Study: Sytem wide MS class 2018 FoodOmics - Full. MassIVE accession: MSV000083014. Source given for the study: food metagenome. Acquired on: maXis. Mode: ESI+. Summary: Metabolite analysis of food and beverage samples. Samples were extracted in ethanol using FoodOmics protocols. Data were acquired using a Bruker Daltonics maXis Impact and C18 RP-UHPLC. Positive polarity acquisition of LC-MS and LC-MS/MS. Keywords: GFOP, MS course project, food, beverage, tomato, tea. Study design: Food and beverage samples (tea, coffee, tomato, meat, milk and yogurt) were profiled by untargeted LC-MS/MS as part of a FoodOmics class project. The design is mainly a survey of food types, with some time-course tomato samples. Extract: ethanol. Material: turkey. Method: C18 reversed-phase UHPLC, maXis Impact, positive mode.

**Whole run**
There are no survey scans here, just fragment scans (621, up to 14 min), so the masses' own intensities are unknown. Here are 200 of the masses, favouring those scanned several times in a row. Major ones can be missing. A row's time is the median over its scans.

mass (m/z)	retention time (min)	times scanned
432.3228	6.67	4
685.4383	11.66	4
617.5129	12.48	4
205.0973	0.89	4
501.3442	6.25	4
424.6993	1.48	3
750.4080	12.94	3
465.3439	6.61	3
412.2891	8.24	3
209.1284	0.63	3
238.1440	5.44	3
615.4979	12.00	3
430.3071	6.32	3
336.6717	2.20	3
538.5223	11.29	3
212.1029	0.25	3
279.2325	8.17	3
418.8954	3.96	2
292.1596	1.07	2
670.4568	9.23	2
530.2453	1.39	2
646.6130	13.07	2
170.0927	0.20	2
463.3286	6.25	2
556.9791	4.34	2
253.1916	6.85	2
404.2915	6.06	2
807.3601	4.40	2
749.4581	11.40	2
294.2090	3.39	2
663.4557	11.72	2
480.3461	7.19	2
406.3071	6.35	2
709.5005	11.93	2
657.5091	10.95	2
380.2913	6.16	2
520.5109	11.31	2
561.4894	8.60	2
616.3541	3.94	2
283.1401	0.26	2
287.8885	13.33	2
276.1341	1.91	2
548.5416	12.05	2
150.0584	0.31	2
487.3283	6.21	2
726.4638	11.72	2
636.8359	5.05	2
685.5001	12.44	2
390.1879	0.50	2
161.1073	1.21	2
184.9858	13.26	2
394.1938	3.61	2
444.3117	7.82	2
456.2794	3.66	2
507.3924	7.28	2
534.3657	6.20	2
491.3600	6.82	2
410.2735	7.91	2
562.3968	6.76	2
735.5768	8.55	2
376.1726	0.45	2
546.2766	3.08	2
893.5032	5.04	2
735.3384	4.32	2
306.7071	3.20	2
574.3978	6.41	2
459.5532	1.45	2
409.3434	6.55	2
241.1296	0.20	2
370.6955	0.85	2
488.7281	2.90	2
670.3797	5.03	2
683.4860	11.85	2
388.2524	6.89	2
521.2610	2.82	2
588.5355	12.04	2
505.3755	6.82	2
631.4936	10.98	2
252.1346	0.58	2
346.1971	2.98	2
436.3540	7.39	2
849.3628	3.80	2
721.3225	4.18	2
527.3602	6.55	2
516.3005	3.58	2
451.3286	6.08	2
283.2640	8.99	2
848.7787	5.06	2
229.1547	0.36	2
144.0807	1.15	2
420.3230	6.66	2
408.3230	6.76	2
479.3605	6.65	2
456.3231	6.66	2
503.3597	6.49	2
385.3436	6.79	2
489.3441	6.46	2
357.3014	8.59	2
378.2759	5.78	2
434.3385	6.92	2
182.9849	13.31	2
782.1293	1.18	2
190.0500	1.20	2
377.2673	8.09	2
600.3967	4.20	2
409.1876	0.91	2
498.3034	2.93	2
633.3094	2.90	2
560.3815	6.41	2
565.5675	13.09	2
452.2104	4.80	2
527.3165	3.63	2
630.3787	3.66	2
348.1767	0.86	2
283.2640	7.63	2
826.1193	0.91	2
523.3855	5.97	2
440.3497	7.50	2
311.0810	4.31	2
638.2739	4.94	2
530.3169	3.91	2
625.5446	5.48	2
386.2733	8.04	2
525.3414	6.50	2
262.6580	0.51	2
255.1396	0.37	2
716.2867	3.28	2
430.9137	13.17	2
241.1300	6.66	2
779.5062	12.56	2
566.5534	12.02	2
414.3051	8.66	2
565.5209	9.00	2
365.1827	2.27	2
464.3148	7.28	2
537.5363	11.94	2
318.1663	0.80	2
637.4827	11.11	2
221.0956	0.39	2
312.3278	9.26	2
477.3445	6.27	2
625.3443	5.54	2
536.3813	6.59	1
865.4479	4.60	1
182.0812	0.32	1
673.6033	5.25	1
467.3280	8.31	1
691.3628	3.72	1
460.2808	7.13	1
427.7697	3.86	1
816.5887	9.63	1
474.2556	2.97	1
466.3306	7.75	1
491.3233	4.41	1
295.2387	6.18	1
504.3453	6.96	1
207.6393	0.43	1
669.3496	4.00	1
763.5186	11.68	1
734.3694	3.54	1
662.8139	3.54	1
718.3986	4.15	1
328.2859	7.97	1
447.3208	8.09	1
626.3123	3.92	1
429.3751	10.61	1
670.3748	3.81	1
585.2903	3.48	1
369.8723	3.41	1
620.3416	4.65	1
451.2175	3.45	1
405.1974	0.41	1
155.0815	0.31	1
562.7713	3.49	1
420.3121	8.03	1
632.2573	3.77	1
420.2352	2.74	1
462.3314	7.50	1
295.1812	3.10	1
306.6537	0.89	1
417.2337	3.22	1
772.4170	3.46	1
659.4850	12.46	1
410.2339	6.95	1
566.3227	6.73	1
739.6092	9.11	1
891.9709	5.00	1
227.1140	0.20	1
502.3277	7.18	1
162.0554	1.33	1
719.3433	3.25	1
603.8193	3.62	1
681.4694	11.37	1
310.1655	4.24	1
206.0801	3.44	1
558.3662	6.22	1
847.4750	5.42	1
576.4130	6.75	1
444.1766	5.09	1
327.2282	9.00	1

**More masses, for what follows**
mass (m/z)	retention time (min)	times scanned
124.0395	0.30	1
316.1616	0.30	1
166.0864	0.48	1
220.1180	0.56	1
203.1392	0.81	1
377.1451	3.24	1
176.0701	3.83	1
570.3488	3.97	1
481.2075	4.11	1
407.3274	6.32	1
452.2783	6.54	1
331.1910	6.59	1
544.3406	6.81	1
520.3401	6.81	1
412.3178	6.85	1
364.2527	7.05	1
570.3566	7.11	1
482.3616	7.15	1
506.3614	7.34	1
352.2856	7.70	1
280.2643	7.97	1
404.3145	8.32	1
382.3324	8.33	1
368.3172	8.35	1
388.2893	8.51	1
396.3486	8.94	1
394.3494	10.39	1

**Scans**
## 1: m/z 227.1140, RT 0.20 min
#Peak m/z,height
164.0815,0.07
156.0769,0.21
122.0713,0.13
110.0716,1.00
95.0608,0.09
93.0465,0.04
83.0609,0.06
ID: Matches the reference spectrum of Carnosine. Formula C9H14N4O3, ion [M+H]+, structure NCCC(O)=NC(Cc1cnc[nH]1)C(=O)O. (Organic acids and derivatives > Peptidomimetics).
Assigned peaks: 164.0815: C8H10N3O+ (CH5NO2 lost); 156.0769: C6H10N3O2+ (C3H5NO lost); 122.0713: C6H8N3+ (C3H7NO3 lost); 110.0716: C5H8N3+ histidine immonium; 95.0608: C5H7N2+ (C4H8N2O3 lost); 83.0609: C4H7N2+ (*Cc1cnc[nH]1)

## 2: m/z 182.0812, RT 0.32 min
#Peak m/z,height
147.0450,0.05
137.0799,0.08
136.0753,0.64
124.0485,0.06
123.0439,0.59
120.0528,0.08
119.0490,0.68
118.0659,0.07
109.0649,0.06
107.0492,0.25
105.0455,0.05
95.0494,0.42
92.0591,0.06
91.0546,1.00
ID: [M+H]+, C9H11NO3, NC(Cc1ccc(O)cc1)C(=O)O, Tyrosine [level 2]. Class: Organic acids and derivatives > Carboxylic acids and derivatives.
Assigned peaks: 147.0450: C9H7O2+ (H2O + NH3 lost); 136.0753: C8H10NO+ tyrosine immonium; 123.0439: C7H7O2+ (C2H5NO lost); 119.0490: C8H7O+ (CH5NO2 lost); 118.0659: C8H8N+ (CH2O2 + H2O lost); 109.0649: C7H9O+ (*Cc1ccc(O)cc1); 107.0492: C7H7O+ hydroxybenzyl; 95.0494: C6H7O+ (*c1ccc(O)cc1); 91.0546: C7H7+ benzyl/tropylium

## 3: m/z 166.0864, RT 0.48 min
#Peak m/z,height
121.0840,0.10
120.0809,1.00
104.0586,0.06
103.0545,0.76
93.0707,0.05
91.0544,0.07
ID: Putatively Phenylalanine (C9H11NO2, [M+H]+): NC(Cc1ccccc1)C(=O)O. Belongs to Organic acids and derivatives > Carboxylic acids and derivatives.
Assigned peaks: 120.0809: C8H10N+ phenylalanine immonium; 103.0545: C8H7+ (CH5NO2 lost); 93.0707: C7H9+ (*Cc1ccccc1); 91.0544: C7H7+ benzyl/tropylium

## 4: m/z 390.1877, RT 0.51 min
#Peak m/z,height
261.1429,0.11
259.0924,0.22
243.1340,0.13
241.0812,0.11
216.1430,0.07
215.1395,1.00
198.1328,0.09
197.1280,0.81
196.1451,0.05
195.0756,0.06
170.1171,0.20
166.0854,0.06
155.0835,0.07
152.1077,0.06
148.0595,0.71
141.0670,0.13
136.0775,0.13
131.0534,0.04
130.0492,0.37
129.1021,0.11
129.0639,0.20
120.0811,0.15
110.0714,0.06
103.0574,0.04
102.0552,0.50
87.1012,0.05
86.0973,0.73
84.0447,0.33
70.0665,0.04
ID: Tentatively Glu-Leu-Glu, CC(C)CC(NC(=O)C(N)CCC(=O)O)C(=O)NC(CCC(=O)O)C(=O)O or a related isomer (C16H27N3O8, [M+H]+). Confidence 0.61. Likely class: Polypeptides.
Assigned peaks: 259.0924: C10H15N2O6+ (C6H13NO2 lost); 243.1340: C11H19N2O4+ (C5H9NO4 lost); 241.0812: C10H13N2O5+ (C6H15NO3 lost); 215.1395: C10H19N2O3+ (C6H9NO5 lost); 197.1280: C10H17N2O2+ (C6H11NO6 lost); 196.1451: C10H18N3O+ (C6H10O7 lost); 195.0756: C9H11N2O3+ (C7H17NO5 lost); 170.1171: C9H16NO2+; 152.1077: C9H14NO+; 141.0670: C6H9N2O2+; 130.0492: C5H8NO3+; 129.1021: C6H13N2O+; 120.0811: C8H10N+; 110.0714: C5H8N3+; 102.0552: C4H8NO2+; 86.0973: C5H12N+; 84.0447: C4H6NO+

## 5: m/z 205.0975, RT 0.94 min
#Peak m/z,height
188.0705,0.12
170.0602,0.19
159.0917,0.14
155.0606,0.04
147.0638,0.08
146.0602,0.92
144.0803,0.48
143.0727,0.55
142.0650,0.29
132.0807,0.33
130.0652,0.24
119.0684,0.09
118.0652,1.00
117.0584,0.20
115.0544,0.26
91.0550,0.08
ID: Neutral formula C11H12N2O2 ([M+H]+); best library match Tryptophan, SMILES NC(Cc1c[nH]c2ccccc12)C(=O)O. Class: Indoles and derivatives.
Assigned peaks: 188.0705: C11H10NO2+ (NH3 lost); 170.0602: C11H8NO+ (H2O + NH3 lost); 159.0917: C10H11N2+ tryptophan immonium; 146.0602: C9H8NO+ (C2H5NO lost); 144.0803: C10H10N+ (CH3NO2 lost); 143.0727: C10H9N+•; 142.0650: C10H8N+ (CH5NO2 lost); 132.0807: C9H10N+ (*Cc1c[nH]c2ccccc12); 130.0652: C9H8N+ indolylmethyl (quinolinium); 118.0652: C8H8N+ (*c1c[nH]c2ccccc12); 117.0584: C8H7N+•; 115.0544: C9H7+ (C2H6N2O2 lost); 91.0550: C7H7+ (C4H6N2O2 lost)

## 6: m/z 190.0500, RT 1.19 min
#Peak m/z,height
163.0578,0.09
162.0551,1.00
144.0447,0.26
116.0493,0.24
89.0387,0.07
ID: Putatively Kynurenic acid (C10H7NO3, [M+H]+): O=C(O)c1cc(=O)c2ccccc2[nH]1 Alternative with the same formula: 1-oxo-1,2-dihydroisoquinoline-3-carboxylic acid (O=C(O)c1cc2ccccc2c(=O)[nH]1). Compound class: Quinolines and derivatives.
Assigned peaks: 162.0551: C9H8NO2+ (CO lost); 144.0447: C9H6NO+ (CH2O2 lost); 116.0493: C8H6N+ (C2H2O3 lost); 89.0387: C7H5+ (C3H3NO3 lost)

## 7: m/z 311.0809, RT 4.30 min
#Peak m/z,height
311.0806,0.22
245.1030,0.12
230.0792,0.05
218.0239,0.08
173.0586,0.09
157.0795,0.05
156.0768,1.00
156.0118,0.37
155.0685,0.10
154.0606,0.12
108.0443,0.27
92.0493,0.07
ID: [M+H]+ of C12H14N4O4S, probably Sulfadimethoxine, COc1cc(NS(=O)(=O)c2ccc(N)cc2)nc(OC)n1. Confidence 0.79. Likely class: Benzene and substituted derivatives.
Assigned peaks: 311.0806: C12H15N4O4S+ precursor; 245.1030: C12H13N4O2+ (H2O2S lost); 218.0239: C6H8N3O4S+ (*S(=O)(=O)Nc1cc(OC)nc(OC)n1); 156.0768: C6H10N3O2+ (*Nc1cc(OC)nc(OC)n1); 156.0118: C6H6NO2S+ (*S(=O)(=O)c1ccc(N)cc1); 154.0606: C6H8N3O2+ (*Nc1cc(OC)nc(OC)n1); 108.0443: C6H6NO+; 92.0493: C6H6N+ (*c1ccc(N)cc1)
Structure candidates for C12H14N4O4S [M+H]+, most likely first: Sulfadimethoxine, COc1cc(NS(=O)(=O)c2ccc(N)cc2)nc(OC)n1 0.79; sulphamoprine, COc1cc(OC)nc(NS(=O)(=O)c2ccc(N)cc2)n1 0.09; Sulfadoxine, COc1ncnc(NS(=O)(=O)c2ccc(N)cc2)c1OC 0.05; other 0.07

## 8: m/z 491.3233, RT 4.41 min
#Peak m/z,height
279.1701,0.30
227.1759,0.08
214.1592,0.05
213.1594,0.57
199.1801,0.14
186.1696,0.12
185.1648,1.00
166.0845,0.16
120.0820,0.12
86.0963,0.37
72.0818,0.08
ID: Tentatively CC(C)CC(N)C(=O)NC(CC(C)C)C(=O)NC(C(=O)NC(Cc1ccccc1)C(=O)O)C(C)C or a related isomer (C26H42N4O5, [M+H]+). Confidence 0.53. Likely class: Polypeptides.
Assigned peaks: 279.1701: C15H23N2O3+; 227.1759: C12H23N2O2+; 214.1592: C15H20N+; 213.1594: C11H21N2O2+; 199.1801: C11H23N2O+; 185.1648: C10H21N2O+; 86.0963: C5H12N+; 72.0818: C4H10N+

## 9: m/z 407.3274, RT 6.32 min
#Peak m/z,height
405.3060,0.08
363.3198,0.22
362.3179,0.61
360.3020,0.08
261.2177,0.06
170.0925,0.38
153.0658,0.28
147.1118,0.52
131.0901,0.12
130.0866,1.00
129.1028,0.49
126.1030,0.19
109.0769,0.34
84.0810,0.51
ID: Likely the lipid FA 18:3 amide of lysine (C24H42N2O3, [M+H]+). Confidence 0.73.
Assigned peaks: 261.2177: C13H29N2O3+ (C11H14 lost); 153.0658: C7H9N2O2+; 130.0866: C6H12NO2+; 129.1028: C6H13N2O+; 109.0769: C6H9N2+; 84.0810: C5H10N+

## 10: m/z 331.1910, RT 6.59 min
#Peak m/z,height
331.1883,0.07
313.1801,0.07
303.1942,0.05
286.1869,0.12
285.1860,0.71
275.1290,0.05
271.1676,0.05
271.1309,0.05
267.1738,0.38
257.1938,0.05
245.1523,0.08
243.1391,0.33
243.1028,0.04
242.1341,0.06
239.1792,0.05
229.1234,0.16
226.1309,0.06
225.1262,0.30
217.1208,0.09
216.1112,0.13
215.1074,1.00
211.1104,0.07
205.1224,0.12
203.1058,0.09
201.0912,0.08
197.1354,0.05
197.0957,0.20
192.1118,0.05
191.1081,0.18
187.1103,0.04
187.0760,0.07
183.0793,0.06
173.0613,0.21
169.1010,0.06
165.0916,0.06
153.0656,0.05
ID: Neutral formula C20H26O4 ([M+H]+); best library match carnosol, SMILES CC(C)c1cc2c(c(O)c1O)C13CCCC(C)(C)C1CC2OC3=O. Class: Lipids and lipid-like molecules / Prenol lipids.
Assigned peaks: 331.1883: C20H27O4+ precursor; 313.1801: C20H25O3+ (H2O lost); 303.1942: C19H27O3+ (CO lost); 285.1860: C19H25O2+ (CH2O2 lost); 275.1290: C16H19O4+ (C4H8 lost); 267.1738: C19H23O+ (CH2O2 + H2O lost); 243.1391: C16H19O2+ (C4H8O2 lost); 243.1028: C15H15O3+ (C5H12O lost); 239.1792: C18H23+ (C2H4O4 lost); 229.1234: C15H17O2+ (C5H10O2 lost); 215.1074: C14H15O2+ (C6H12O2 lost); 205.1224: C13H17O2+ (C7H10O2 lost); 203.1058: C13H15O2+ (C7H12O2 lost); 201.0912: C13H13O2+ (C7H14O2 lost); 197.0957: C14H13O+ (C6H14O3 lost); 187.0760: C12H11O2+ (C8H16O2 lost); 169.1010: C13H13+ (C7H14O4 lost); 165.0916: C10H13O2+ (C10H14O2 lost)

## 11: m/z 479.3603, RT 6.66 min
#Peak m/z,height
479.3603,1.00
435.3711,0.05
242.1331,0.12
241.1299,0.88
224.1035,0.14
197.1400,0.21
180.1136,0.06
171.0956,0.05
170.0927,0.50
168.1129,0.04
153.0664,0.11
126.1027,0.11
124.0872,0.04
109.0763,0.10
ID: Likely CCCCCCCCCCCCCCCC(=O)NCCC(=O)NC(Cc1cncn1C)C(=O)O or a close isomer (C26H46N4O4, [M+H]+). Confidence 0.77. Likely class: Carboxylic acids and derivatives.
Assigned peaks: 479.3603: C26H47N4O4+ precursor; 435.3711: C25H47N4O2+ (CO2 lost); 241.1299: C10H17N4O3+; 224.1035: C10H14N3O3+; 197.1400: C9H17N4O+; 180.1136: C9H14N3O+; 170.0927: C7H12N3O2+; 168.1129: C8H14N3O+; 153.0664: C7H9N2O2+; 126.1027: C6H12N3+; 124.0872: C6H10N3+; 109.0763: C6H9N2+

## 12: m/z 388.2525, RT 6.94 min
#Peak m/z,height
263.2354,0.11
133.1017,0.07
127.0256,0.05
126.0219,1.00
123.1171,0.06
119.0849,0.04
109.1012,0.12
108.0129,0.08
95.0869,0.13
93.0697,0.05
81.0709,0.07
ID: [M+H]+ of FA 18:2 amide of taurine, C20H37NO4S; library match, given at the level the spectrum supports. Double-bond position and branching are not determined. Compound class: N-acyl amide.
Assigned peaks: 133.1017: C10H13+; 126.0219: C2H8NO3S+; 123.1171: C9H15+; 119.0849: C9H11+; 109.1012: C8H13+; 93.0697: C7H9+; 81.0709: C6H9+

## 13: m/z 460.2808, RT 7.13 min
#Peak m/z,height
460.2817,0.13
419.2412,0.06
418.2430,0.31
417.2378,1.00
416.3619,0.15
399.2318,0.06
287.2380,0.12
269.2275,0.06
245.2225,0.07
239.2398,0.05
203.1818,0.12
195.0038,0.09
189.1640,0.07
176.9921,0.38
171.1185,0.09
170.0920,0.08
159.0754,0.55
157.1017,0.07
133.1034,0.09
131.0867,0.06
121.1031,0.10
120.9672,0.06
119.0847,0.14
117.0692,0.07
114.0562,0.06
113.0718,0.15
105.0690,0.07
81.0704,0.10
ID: Lipid LPE O-16:1 (C21H44NO6P, [M+Na]+); chains and positions are not fixed. This ion alone may not settle the call. Confidence 0.91.
Assigned peaks: 460.2817: C21H44NNaO6P+ precursor; 417.2378: C19H39NaO6P+ (C2H5N lost); 287.2380: C20H31O+; 269.2275: C20H29+; 195.0038: C3H9NaO6P+; 189.1640: C14H21+; 176.9921: C3H7NaO5P+; 157.1017: C12H13+; 119.0847: C9H11+; 117.0692: C9H9+; 81.0704: C6H9+

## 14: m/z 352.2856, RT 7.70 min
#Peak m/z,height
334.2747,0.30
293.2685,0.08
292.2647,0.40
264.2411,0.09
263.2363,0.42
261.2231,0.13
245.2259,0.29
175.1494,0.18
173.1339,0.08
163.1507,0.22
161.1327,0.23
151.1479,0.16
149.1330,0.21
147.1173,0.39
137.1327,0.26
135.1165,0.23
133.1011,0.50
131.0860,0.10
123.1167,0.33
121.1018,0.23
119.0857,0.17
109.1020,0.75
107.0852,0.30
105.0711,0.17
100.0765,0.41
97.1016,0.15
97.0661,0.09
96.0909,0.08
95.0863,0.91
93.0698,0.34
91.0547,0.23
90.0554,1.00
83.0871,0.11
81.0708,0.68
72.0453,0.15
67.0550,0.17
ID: Tentatively the lipid FA 18:2 amide of alanine (C21H37NO3, [M+H]+). Confidence 0.61.
Assigned peaks: 334.2747: C21H36NO2+ (H2O lost); 292.2647: C19H34NO+ (C2H4O2 lost); 263.2363: C18H31O+ (C3H7NO2 lost); 261.2231: C18H29O+ (C3H9NO2 lost); 245.2259: C18H29+ (C3H9NO3 lost); 161.1327: C12H17+ (C9H21NO3 lost); 151.1479: C11H19+; 149.1330: C11H17+; 147.1173: C11H15+; 137.1327: C10H17+; 135.1165: C10H15+; 133.1011: C10H13+; 131.0860: C10H11+; 123.1167: C9H15+; 121.1018: C9H13+; 119.0857: C9H11+; 109.1020: C8H13+; 107.0852: C8H11+; 100.0765: C5H10NO+; 97.1016: C7H13+; 95.0863: C7H11+; 93.0698: C7H9+; 91.0547: C7H7+; 90.0554: C3H8NO2+; 81.0708: C6H9+; 72.0453: C3H6NO+; 67.0550: C5H7+

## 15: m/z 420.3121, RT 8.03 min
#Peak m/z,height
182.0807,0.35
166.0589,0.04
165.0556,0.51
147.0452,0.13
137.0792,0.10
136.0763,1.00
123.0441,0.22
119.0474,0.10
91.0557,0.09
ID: Neutral formula C25H41NO4 ([M+H]+); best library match Tyr-C16:0, SMILES C(c1ccc(O)cc1)C(NC(=O)CCCCCCCCCCCCCCC)C(=O)O. Branching and double-bond position are not determined by this spectrum. Belongs to Carboxylic acids and derivatives.
Assigned peaks: 182.0807: C9H12NO3+; 165.0556: C9H9O3+; 147.0452: C9H7O2+; 136.0763: C8H10NO+; 123.0441: C7H7O2+

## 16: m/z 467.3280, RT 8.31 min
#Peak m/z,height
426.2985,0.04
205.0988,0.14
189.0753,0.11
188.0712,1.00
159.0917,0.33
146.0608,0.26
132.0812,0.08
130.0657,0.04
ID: Lipid FA 18:2 amide of tryptophan (C29H42N2O3, [M+H]+), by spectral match. (N-acyl amide).
Assigned peaks: 188.0712: C11H10NO2+; 159.0917: C10H11N2+; 146.0608: C9H8NO+; 132.0812: C9H10N+; 130.0657: C9H8N+

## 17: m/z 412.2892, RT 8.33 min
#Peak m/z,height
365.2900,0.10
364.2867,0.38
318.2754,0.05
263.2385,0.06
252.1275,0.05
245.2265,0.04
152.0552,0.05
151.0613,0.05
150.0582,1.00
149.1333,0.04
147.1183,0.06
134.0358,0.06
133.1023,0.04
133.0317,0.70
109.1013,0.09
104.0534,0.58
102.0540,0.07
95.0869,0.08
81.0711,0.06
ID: FA 18:2 amide of methionine, C23H41NO3S, [M+H]+ (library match). (N-acyl amide).
Assigned peaks: 364.2867: C22H38NO3+ (CH4S lost); 263.2385: C18H31O+ (C5H11NO2S lost); 245.2265: C18H29+ (C5H13NO3S lost); 150.0582: C5H12NO2S+; 149.1333: C11H17+; 133.1023: C10H13+; 133.0317: C5H9O2S+; 109.1013: C8H13+; 104.0534: C4H10NS+

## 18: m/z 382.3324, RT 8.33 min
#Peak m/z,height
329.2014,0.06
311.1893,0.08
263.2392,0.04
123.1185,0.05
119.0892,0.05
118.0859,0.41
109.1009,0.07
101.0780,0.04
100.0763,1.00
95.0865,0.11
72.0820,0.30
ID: Tentatively the lipid FA 18:1 amide of valine (C23H43NO3, [M+H]+). Confidence 0.66.
Assigned peaks: 118.0859: C5H12NO2+; 109.1009: C8H13+; 100.0763: C5H10NO+; 95.0865: C7H11+

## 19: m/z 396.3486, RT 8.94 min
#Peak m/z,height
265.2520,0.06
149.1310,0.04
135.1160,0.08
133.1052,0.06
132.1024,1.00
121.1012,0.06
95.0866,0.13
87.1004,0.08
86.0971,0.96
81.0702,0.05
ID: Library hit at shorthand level: FA 18:1 amide of leucine | C24H45NO3 | [M+H]+. Belongs to N-acyl amide.
Assigned peaks: 265.2520: C18H33O+ (C6H13NO2 lost); 132.1024: C6H14NO2+; 121.1012: C9H13+; 95.0866: C7H11+; 86.0971: C5H12N+; 81.0702: C6H9+

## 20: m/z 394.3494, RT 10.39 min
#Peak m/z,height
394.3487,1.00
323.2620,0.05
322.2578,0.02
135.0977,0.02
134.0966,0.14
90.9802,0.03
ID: [M+H]+ of C28H43N; best candidate, uncertain: DODPA, CC(C)(C)CC(C)(C)c1ccc(Nc2ccc(C(C)(C)CC(C)(C)C)cc2)cc1. Confidence 0.70. Likely class: Benzene and substituted derivatives.
Assigned peaks: 394.3487: C28H44N+ precursor; 323.2620: C23H33N+•; 134.0966: C9H12N+
Structure candidates for C28H43N [M+H]+, most likely first: DODPA, CC(C)(C)CC(C)(C)c1ccc(Nc2ccc(C(C)(C)CC(C)(C)C)cc2)cc1 0.70; CCCCCC(C)(C)c1ccc(Nc2ccc(C(C)(C)CCCCC)cc2)cc1 0.12; CCC(C)(C)C(C)(C)c1ccc(Nc2ccc(C(C)(C)C(C)(C)CC)cc2)cc1 0.04; other 0.14

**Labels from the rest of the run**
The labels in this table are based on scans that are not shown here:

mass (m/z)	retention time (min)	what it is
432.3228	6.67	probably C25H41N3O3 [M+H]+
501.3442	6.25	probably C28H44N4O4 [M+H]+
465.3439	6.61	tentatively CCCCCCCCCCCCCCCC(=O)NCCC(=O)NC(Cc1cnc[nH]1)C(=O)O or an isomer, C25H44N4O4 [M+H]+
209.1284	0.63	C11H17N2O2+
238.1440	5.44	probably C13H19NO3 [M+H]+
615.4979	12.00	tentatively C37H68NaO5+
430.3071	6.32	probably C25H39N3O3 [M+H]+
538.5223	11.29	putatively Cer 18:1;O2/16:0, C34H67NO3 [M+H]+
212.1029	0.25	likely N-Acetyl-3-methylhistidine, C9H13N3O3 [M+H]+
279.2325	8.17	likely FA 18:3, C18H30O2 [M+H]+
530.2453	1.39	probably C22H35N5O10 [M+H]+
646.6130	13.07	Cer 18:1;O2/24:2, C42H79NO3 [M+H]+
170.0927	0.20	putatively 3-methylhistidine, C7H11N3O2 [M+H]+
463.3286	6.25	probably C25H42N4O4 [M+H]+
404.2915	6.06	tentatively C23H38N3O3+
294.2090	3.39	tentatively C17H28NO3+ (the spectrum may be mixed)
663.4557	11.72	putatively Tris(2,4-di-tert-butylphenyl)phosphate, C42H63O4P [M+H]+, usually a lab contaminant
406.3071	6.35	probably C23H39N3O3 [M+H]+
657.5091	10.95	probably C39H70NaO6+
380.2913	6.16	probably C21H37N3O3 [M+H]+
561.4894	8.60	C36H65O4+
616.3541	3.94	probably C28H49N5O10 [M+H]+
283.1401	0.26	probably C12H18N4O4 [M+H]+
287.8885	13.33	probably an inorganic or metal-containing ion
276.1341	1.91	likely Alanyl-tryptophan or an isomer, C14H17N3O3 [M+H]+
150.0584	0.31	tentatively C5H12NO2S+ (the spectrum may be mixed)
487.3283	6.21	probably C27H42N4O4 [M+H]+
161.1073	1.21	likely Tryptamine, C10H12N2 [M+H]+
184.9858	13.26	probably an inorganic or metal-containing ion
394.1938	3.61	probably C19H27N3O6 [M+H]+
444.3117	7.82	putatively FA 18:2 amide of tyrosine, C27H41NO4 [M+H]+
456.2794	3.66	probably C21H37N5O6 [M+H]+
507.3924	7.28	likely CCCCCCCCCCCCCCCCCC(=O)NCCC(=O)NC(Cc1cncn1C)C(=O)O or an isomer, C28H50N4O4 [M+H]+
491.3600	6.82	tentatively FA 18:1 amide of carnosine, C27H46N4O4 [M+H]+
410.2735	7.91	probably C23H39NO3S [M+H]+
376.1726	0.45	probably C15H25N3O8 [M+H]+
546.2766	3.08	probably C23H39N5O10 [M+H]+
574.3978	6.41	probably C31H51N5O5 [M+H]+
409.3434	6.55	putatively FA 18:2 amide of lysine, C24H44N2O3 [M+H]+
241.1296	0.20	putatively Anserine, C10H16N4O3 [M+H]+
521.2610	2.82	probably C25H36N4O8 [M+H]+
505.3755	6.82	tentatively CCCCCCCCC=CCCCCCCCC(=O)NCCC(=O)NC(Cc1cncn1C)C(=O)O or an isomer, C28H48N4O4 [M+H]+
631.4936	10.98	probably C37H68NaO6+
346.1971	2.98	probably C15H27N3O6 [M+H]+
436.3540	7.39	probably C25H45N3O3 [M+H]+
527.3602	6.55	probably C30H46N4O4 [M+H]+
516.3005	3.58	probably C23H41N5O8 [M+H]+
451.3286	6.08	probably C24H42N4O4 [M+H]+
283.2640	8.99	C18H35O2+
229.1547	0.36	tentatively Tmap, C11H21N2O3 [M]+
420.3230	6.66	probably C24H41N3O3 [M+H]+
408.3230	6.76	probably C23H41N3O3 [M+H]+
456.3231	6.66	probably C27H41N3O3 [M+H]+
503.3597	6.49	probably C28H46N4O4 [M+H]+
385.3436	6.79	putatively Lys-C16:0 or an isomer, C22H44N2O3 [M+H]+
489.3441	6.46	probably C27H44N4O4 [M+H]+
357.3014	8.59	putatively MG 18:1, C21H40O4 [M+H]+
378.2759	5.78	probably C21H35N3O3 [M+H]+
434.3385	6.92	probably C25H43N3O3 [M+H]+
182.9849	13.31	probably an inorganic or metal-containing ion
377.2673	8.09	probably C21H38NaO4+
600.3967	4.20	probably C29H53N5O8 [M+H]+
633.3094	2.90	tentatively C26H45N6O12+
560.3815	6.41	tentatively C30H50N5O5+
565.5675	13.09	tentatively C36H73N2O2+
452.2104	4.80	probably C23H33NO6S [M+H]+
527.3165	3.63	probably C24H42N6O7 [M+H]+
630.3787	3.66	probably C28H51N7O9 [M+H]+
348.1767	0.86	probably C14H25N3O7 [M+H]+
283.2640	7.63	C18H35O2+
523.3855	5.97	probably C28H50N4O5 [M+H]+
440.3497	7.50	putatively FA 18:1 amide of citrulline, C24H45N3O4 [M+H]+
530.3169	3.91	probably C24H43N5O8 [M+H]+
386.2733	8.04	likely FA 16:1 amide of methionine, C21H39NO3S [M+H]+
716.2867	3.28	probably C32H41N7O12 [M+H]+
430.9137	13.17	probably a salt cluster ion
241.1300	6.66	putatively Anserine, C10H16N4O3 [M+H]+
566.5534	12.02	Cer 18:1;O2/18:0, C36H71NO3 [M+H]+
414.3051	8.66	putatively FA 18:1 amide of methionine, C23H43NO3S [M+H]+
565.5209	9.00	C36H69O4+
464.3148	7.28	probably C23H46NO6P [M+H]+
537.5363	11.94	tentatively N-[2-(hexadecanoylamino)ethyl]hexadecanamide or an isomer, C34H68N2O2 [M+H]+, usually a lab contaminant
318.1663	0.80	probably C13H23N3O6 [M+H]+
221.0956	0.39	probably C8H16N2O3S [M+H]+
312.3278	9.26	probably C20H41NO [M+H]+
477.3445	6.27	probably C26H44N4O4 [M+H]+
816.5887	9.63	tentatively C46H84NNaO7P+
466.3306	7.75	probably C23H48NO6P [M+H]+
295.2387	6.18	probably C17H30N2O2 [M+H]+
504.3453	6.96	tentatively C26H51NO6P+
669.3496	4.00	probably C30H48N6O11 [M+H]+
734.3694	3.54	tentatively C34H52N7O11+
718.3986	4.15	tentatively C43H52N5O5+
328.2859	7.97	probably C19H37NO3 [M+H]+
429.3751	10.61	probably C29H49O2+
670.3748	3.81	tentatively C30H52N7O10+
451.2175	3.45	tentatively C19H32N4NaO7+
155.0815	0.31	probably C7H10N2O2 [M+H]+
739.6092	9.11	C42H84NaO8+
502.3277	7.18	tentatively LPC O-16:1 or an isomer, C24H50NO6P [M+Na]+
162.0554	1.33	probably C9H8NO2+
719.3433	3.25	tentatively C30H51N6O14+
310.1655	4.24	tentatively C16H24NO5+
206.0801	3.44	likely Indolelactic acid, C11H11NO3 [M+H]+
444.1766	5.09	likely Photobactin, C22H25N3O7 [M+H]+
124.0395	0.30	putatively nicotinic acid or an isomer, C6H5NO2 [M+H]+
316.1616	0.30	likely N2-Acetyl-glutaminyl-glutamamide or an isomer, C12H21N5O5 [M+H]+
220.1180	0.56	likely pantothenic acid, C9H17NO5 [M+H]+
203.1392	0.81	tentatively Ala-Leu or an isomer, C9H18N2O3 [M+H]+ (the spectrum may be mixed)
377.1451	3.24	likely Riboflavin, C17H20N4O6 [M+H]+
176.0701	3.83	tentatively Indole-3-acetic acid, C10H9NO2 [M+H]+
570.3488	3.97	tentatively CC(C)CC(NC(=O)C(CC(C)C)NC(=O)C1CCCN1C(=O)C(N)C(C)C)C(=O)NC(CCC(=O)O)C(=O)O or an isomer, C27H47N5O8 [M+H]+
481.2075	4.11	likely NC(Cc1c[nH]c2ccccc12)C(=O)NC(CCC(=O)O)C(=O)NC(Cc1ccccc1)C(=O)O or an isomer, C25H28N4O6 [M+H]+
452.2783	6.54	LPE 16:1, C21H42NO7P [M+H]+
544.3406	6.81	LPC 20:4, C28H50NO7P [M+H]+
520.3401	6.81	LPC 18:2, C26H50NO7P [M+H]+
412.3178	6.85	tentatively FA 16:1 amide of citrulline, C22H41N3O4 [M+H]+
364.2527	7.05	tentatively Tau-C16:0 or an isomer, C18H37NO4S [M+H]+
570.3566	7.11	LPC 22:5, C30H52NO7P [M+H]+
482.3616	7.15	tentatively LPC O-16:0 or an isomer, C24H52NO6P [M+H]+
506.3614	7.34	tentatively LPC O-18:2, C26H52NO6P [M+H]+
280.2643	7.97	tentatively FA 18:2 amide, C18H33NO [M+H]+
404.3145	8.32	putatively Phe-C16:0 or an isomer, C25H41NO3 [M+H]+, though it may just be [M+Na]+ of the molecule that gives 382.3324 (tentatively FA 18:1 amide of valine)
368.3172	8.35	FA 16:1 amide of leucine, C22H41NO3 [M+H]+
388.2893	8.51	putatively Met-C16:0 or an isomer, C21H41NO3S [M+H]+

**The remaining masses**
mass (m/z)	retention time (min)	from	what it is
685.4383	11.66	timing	probably [M+Na]+ of the molecule that gives 663.4557 (putatively Tris(2,4-di-tert-butylphenyl)phosphate), usually a lab contaminant
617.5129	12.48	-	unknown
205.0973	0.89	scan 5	putatively Tryptophan, C11H12N2O2 [M+H]+
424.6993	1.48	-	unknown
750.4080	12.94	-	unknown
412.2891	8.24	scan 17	putatively FA 18:2 amide of methionine, C23H41NO3S [M+H]+
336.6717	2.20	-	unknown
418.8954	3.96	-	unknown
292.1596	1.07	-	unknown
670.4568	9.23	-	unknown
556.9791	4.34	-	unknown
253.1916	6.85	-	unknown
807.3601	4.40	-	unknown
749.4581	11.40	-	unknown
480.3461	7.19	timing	probably [M+H]+ of the molecule that gives 502.3277 (tentatively LPC O-16:1 or an isomer)
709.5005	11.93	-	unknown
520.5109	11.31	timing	probably [M+H-H2O]+ of the molecule that gives 538.5223 (putatively Cer 18:1;O2/16:0)
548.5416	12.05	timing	probably [M+H-H2O]+ of the molecule that gives 566.5534 (Cer 18:1;O2/18:0)
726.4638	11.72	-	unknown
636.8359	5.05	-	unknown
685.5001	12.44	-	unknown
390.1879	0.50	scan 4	tentatively Glu-Leu-Glu or an isomer, C16H27N3O8 [M+H]+
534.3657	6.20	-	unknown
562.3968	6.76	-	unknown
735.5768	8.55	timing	probably [2M+Na]+ of the molecule that gives 357.3014 (putatively MG 18:1)
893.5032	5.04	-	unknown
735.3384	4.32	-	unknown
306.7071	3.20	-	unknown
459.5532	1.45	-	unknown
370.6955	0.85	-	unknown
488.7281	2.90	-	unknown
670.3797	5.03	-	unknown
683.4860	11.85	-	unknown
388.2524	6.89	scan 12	putatively FA 18:2 amide of taurine, C20H37NO4S [M+H]+
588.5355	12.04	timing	probably [M+Na]+ of the molecule that gives 566.5534 (Cer 18:1;O2/18:0)
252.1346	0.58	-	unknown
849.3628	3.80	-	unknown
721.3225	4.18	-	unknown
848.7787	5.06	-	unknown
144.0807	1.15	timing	probably [M+H-NH3]+ of the molecule that gives 161.1073 (likely Tryptamine)
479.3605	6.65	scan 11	likely CCCCCCCCCCCCCCCC(=O)NCCC(=O)NC(Cc1cncn1C)C(=O)O or an isomer, C26H46N4O4 [M+H]+
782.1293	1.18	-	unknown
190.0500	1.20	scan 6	putatively Kynurenic acid or an isomer, C10H7NO3 [M+H]+
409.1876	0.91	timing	probably [2M+H]+ of the molecule that gives 205.0973 (putatively Tryptophan)
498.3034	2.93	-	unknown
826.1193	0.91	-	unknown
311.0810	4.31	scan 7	likely Sulfadimethoxine, C12H14N4O4S [M+H]+, often an added standard
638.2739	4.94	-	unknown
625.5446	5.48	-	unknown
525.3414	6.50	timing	probably [M+Na]+ of the molecule that gives 503.3597 (C28H46N4O4)
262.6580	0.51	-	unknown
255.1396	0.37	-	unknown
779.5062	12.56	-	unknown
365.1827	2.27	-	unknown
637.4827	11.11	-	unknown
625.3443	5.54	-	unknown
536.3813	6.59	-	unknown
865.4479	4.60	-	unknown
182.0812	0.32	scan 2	putatively Tyrosine, C9H11NO3 [M+H]+
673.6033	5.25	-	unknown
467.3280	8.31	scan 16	putatively FA 18:2 amide of tryptophan, C29H42N2O3 [M+H]+
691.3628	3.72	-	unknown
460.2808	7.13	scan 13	likely LPE O-16:1, C21H44NO6P [M+Na]+
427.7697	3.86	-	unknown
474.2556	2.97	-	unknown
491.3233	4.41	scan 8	tentatively CC(C)CC(N)C(=O)NC(CC(C)C)C(=O)NC(C(=O)NC(Cc1ccccc1)C(=O)O)C(C)C or an isomer, C26H42N4O5 [M+H]+
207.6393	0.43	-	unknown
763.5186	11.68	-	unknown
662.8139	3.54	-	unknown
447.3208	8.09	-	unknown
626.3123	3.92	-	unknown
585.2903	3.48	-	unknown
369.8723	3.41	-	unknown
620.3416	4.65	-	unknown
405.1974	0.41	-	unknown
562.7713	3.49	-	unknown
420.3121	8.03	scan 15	putatively Tyr-C16:0 or an isomer, C25H41NO4 [M+H]+
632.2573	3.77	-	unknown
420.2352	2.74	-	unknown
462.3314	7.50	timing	probably [M+Na]+ of the molecule that gives 440.3497 (putatively FA 18:1 amide of citrulline)
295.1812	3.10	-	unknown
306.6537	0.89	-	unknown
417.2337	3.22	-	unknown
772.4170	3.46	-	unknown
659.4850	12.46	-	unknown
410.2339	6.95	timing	probably [M+Na]+ of the molecule that gives 388.2524 (putatively FA 18:2 amide of taurine)
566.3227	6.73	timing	probably [M+Na]+ of the molecule that gives 544.3406 (LPC 20:4)
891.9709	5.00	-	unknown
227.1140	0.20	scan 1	putatively Carnosine, C9H14N4O3 [M+H]+
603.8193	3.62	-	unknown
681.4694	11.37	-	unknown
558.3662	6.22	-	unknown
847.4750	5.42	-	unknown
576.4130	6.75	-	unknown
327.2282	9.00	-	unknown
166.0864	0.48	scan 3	putatively Phenylalanine, C9H11NO2 [M+H]+
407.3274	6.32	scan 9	likely FA 18:3 amide of lysine, C24H42N2O3 [M+H]+
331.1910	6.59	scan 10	putatively carnosol, C20H26O4 [M+H]+
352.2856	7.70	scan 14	tentatively FA 18:2 amide of alanine, C21H37NO3 [M+H]+
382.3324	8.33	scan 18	tentatively FA 18:1 amide of valine, C23H43NO3 [M+H]+
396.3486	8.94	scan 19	putatively FA 18:1 amide of leucine, C24H45NO3 [M+H]+
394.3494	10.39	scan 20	tentatively DODPA, C28H43N [M+H]+, usually a lab contaminant

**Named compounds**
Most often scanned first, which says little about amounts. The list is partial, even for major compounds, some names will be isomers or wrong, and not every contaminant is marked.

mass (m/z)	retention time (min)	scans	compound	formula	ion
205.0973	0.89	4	putatively Tryptophan	C11H12N2O2	[M+H]+
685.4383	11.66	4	putatively Tris(2,4-di-tert-butylphenyl)phosphate, usually a lab contaminant	C42H63O4P	probably [M+Na]+
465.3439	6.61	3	tentatively CCCCCCCCCCCCCCCC(=O)NCCC(=O)NC(Cc1cnc[nH]1)C(=O)O or an isomer	C25H44N4O4	[M+H]+
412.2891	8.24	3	putatively FA 18:2 amide of methionine	C23H41NO3S	[M+H]+
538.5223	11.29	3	putatively Cer 18:1;O2/16:0	C34H67NO3	[M+H]+
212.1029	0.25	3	likely N-Acetyl-3-methylhistidine	C9H13N3O3	[M+H]+
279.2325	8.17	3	likely FA 18:3	C18H30O2	[M+H]+
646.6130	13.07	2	Cer 18:1;O2/24:2	C42H79NO3	[M+H]+
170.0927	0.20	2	putatively 3-methylhistidine	C7H11N3O2	[M+H]+
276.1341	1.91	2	likely Alanyl-tryptophan or an isomer	C14H17N3O3	[M+H]+
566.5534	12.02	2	Cer 18:1;O2/18:0	C36H71NO3	[M+H]+
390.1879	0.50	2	tentatively Glu-Leu-Glu or an isomer	C16H27N3O8	[M+H]+
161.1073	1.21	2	likely Tryptamine	C10H12N2	[M+H]+
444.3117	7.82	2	putatively FA 18:2 amide of tyrosine	C27H41NO4	[M+H]+
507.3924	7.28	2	likely CCCCCCCCCCCCCCCCCC(=O)NCCC(=O)NC(Cc1cncn1C)C(=O)O or an isomer	C28H50N4O4	[M+H]+
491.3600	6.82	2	tentatively FA 18:1 amide of carnosine	C27H46N4O4	[M+H]+
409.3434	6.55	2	putatively FA 18:2 amide of lysine	C24H44N2O3	[M+H]+
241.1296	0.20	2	putatively Anserine	C10H16N4O3	[M+H]+
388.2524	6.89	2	putatively FA 18:2 amide of taurine	C20H37NO4S	[M+H]+
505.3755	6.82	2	tentatively CCCCCCCCC=CCCCCCCCC(=O)NCCC(=O)NC(Cc1cncn1C)C(=O)O or an isomer	C28H48N4O4	[M+H]+
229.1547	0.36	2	tentatively Tmap	C11H21N2O3	[M]+
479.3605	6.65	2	likely CCCCCCCCCCCCCCCC(=O)NCCC(=O)NC(Cc1cncn1C)C(=O)O or an isomer	C26H46N4O4	[M+H]+
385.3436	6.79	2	putatively Lys-C16:0 or an isomer	C22H44N2O3	[M+H]+
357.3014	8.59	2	putatively MG 18:1	C21H40O4	[M+H]+
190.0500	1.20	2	putatively Kynurenic acid or an isomer	C10H7NO3	[M+H]+
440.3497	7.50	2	putatively FA 18:1 amide of citrulline	C24H45N3O4	[M+H]+
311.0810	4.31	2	likely Sulfadimethoxine, often an added standard	C12H14N4O4S	[M+H]+
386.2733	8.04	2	likely FA 16:1 amide of methionine	C21H39NO3S	[M+H]+
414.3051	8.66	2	putatively FA 18:1 amide of methionine	C23H43NO3S	[M+H]+
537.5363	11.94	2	tentatively N-[2-(hexadecanoylamino)ethyl]hexadecanamide or an isomer, usually a lab contaminant	C34H68N2O2	[M+H]+
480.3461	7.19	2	tentatively LPC O-16:1 or an isomer	C24H50NO6P	probably [M+H]+
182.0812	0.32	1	putatively Tyrosine	C9H11NO3	[M+H]+
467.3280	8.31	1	putatively FA 18:2 amide of tryptophan	C29H42N2O3	[M+H]+
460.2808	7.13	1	likely LPE O-16:1	C21H44NO6P	[M+Na]+
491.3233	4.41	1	tentatively CC(C)CC(N)C(=O)NC(CC(C)C)C(=O)NC(C(=O)NC(Cc1ccccc1)C(=O)O)C(C)C or an isomer	C26H42N4O5	[M+H]+
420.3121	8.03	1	putatively Tyr-C16:0 or an isomer	C25H41NO4	[M+H]+
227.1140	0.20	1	putatively Carnosine	C9H14N4O3	[M+H]+
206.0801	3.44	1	likely Indolelactic acid	C11H11NO3	[M+H]+
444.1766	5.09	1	likely Photobactin	C22H25N3O7	[M+H]+
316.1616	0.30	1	likely N2-Acetyl-glutaminyl-glutamamide or an isomer	C12H21N5O5	[M+H]+
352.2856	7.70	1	tentatively FA 18:2 amide of alanine	C21H37NO3	[M+H]+
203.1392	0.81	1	tentatively Ala-Leu or an isomer (the spectrum may be mixed)	C9H18N2O3	[M+H]+
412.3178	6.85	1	tentatively FA 16:1 amide of citrulline	C22H41N3O4	[M+H]+
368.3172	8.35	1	FA 16:1 amide of leucine	C22H41NO3	[M+H]+
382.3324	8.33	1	tentatively FA 18:1 amide of valine	C23H43NO3	[M+H]+
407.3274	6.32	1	likely FA 18:3 amide of lysine	C24H42N2O3	[M+H]+
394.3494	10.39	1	tentatively DODPA, usually a lab contaminant	C28H43N	[M+H]+
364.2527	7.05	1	tentatively Tau-C16:0 or an isomer	C18H37NO4S	[M+H]+
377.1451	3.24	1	likely Riboflavin	C17H20N4O6	[M+H]+
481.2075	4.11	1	likely NC(Cc1c[nH]c2ccccc12)C(=O)NC(CCC(=O)O)C(=O)NC(Cc1ccccc1)C(=O)O or an isomer	C25H28N4O6	[M+H]+
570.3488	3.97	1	tentatively CC(C)CC(NC(=O)C(CC(C)C)NC(=O)C1CCCN1C(=O)C(N)C(C)C)C(=O)NC(CCC(=O)O)C(=O)O or an isomer	C27H47N5O8	[M+H]+
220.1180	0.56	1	likely pantothenic acid	C9H17NO5	[M+H]+
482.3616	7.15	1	tentatively LPC O-16:0 or an isomer	C24H52NO6P	[M+H]+
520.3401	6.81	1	LPC 18:2	C26H50NO7P	[M+H]+
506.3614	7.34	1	tentatively LPC O-18:2	C26H52NO6P	[M+H]+
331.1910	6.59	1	putatively carnosol	C20H26O4	[M+H]+
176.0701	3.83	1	tentatively Indole-3-acetic acid	C10H9NO2	[M+H]+
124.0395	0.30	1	putatively nicotinic acid or an isomer	C6H5NO2	[M+H]+
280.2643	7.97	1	tentatively FA 18:2 amide	C18H33NO	[M+H]+
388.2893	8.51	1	putatively Met-C16:0 or an isomer	C21H41NO3S	[M+H]+
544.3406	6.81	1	LPC 20:4	C28H50NO7P	[M+H]+
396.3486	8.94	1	putatively FA 18:1 amide of leucine	C24H45NO3	[M+H]+
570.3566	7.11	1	LPC 22:5	C30H52NO7P	[M+H]+
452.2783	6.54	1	LPE 16:1	C21H42NO7P	[M+H]+
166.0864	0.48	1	putatively Phenylalanine	C9H11NO2	[M+H]+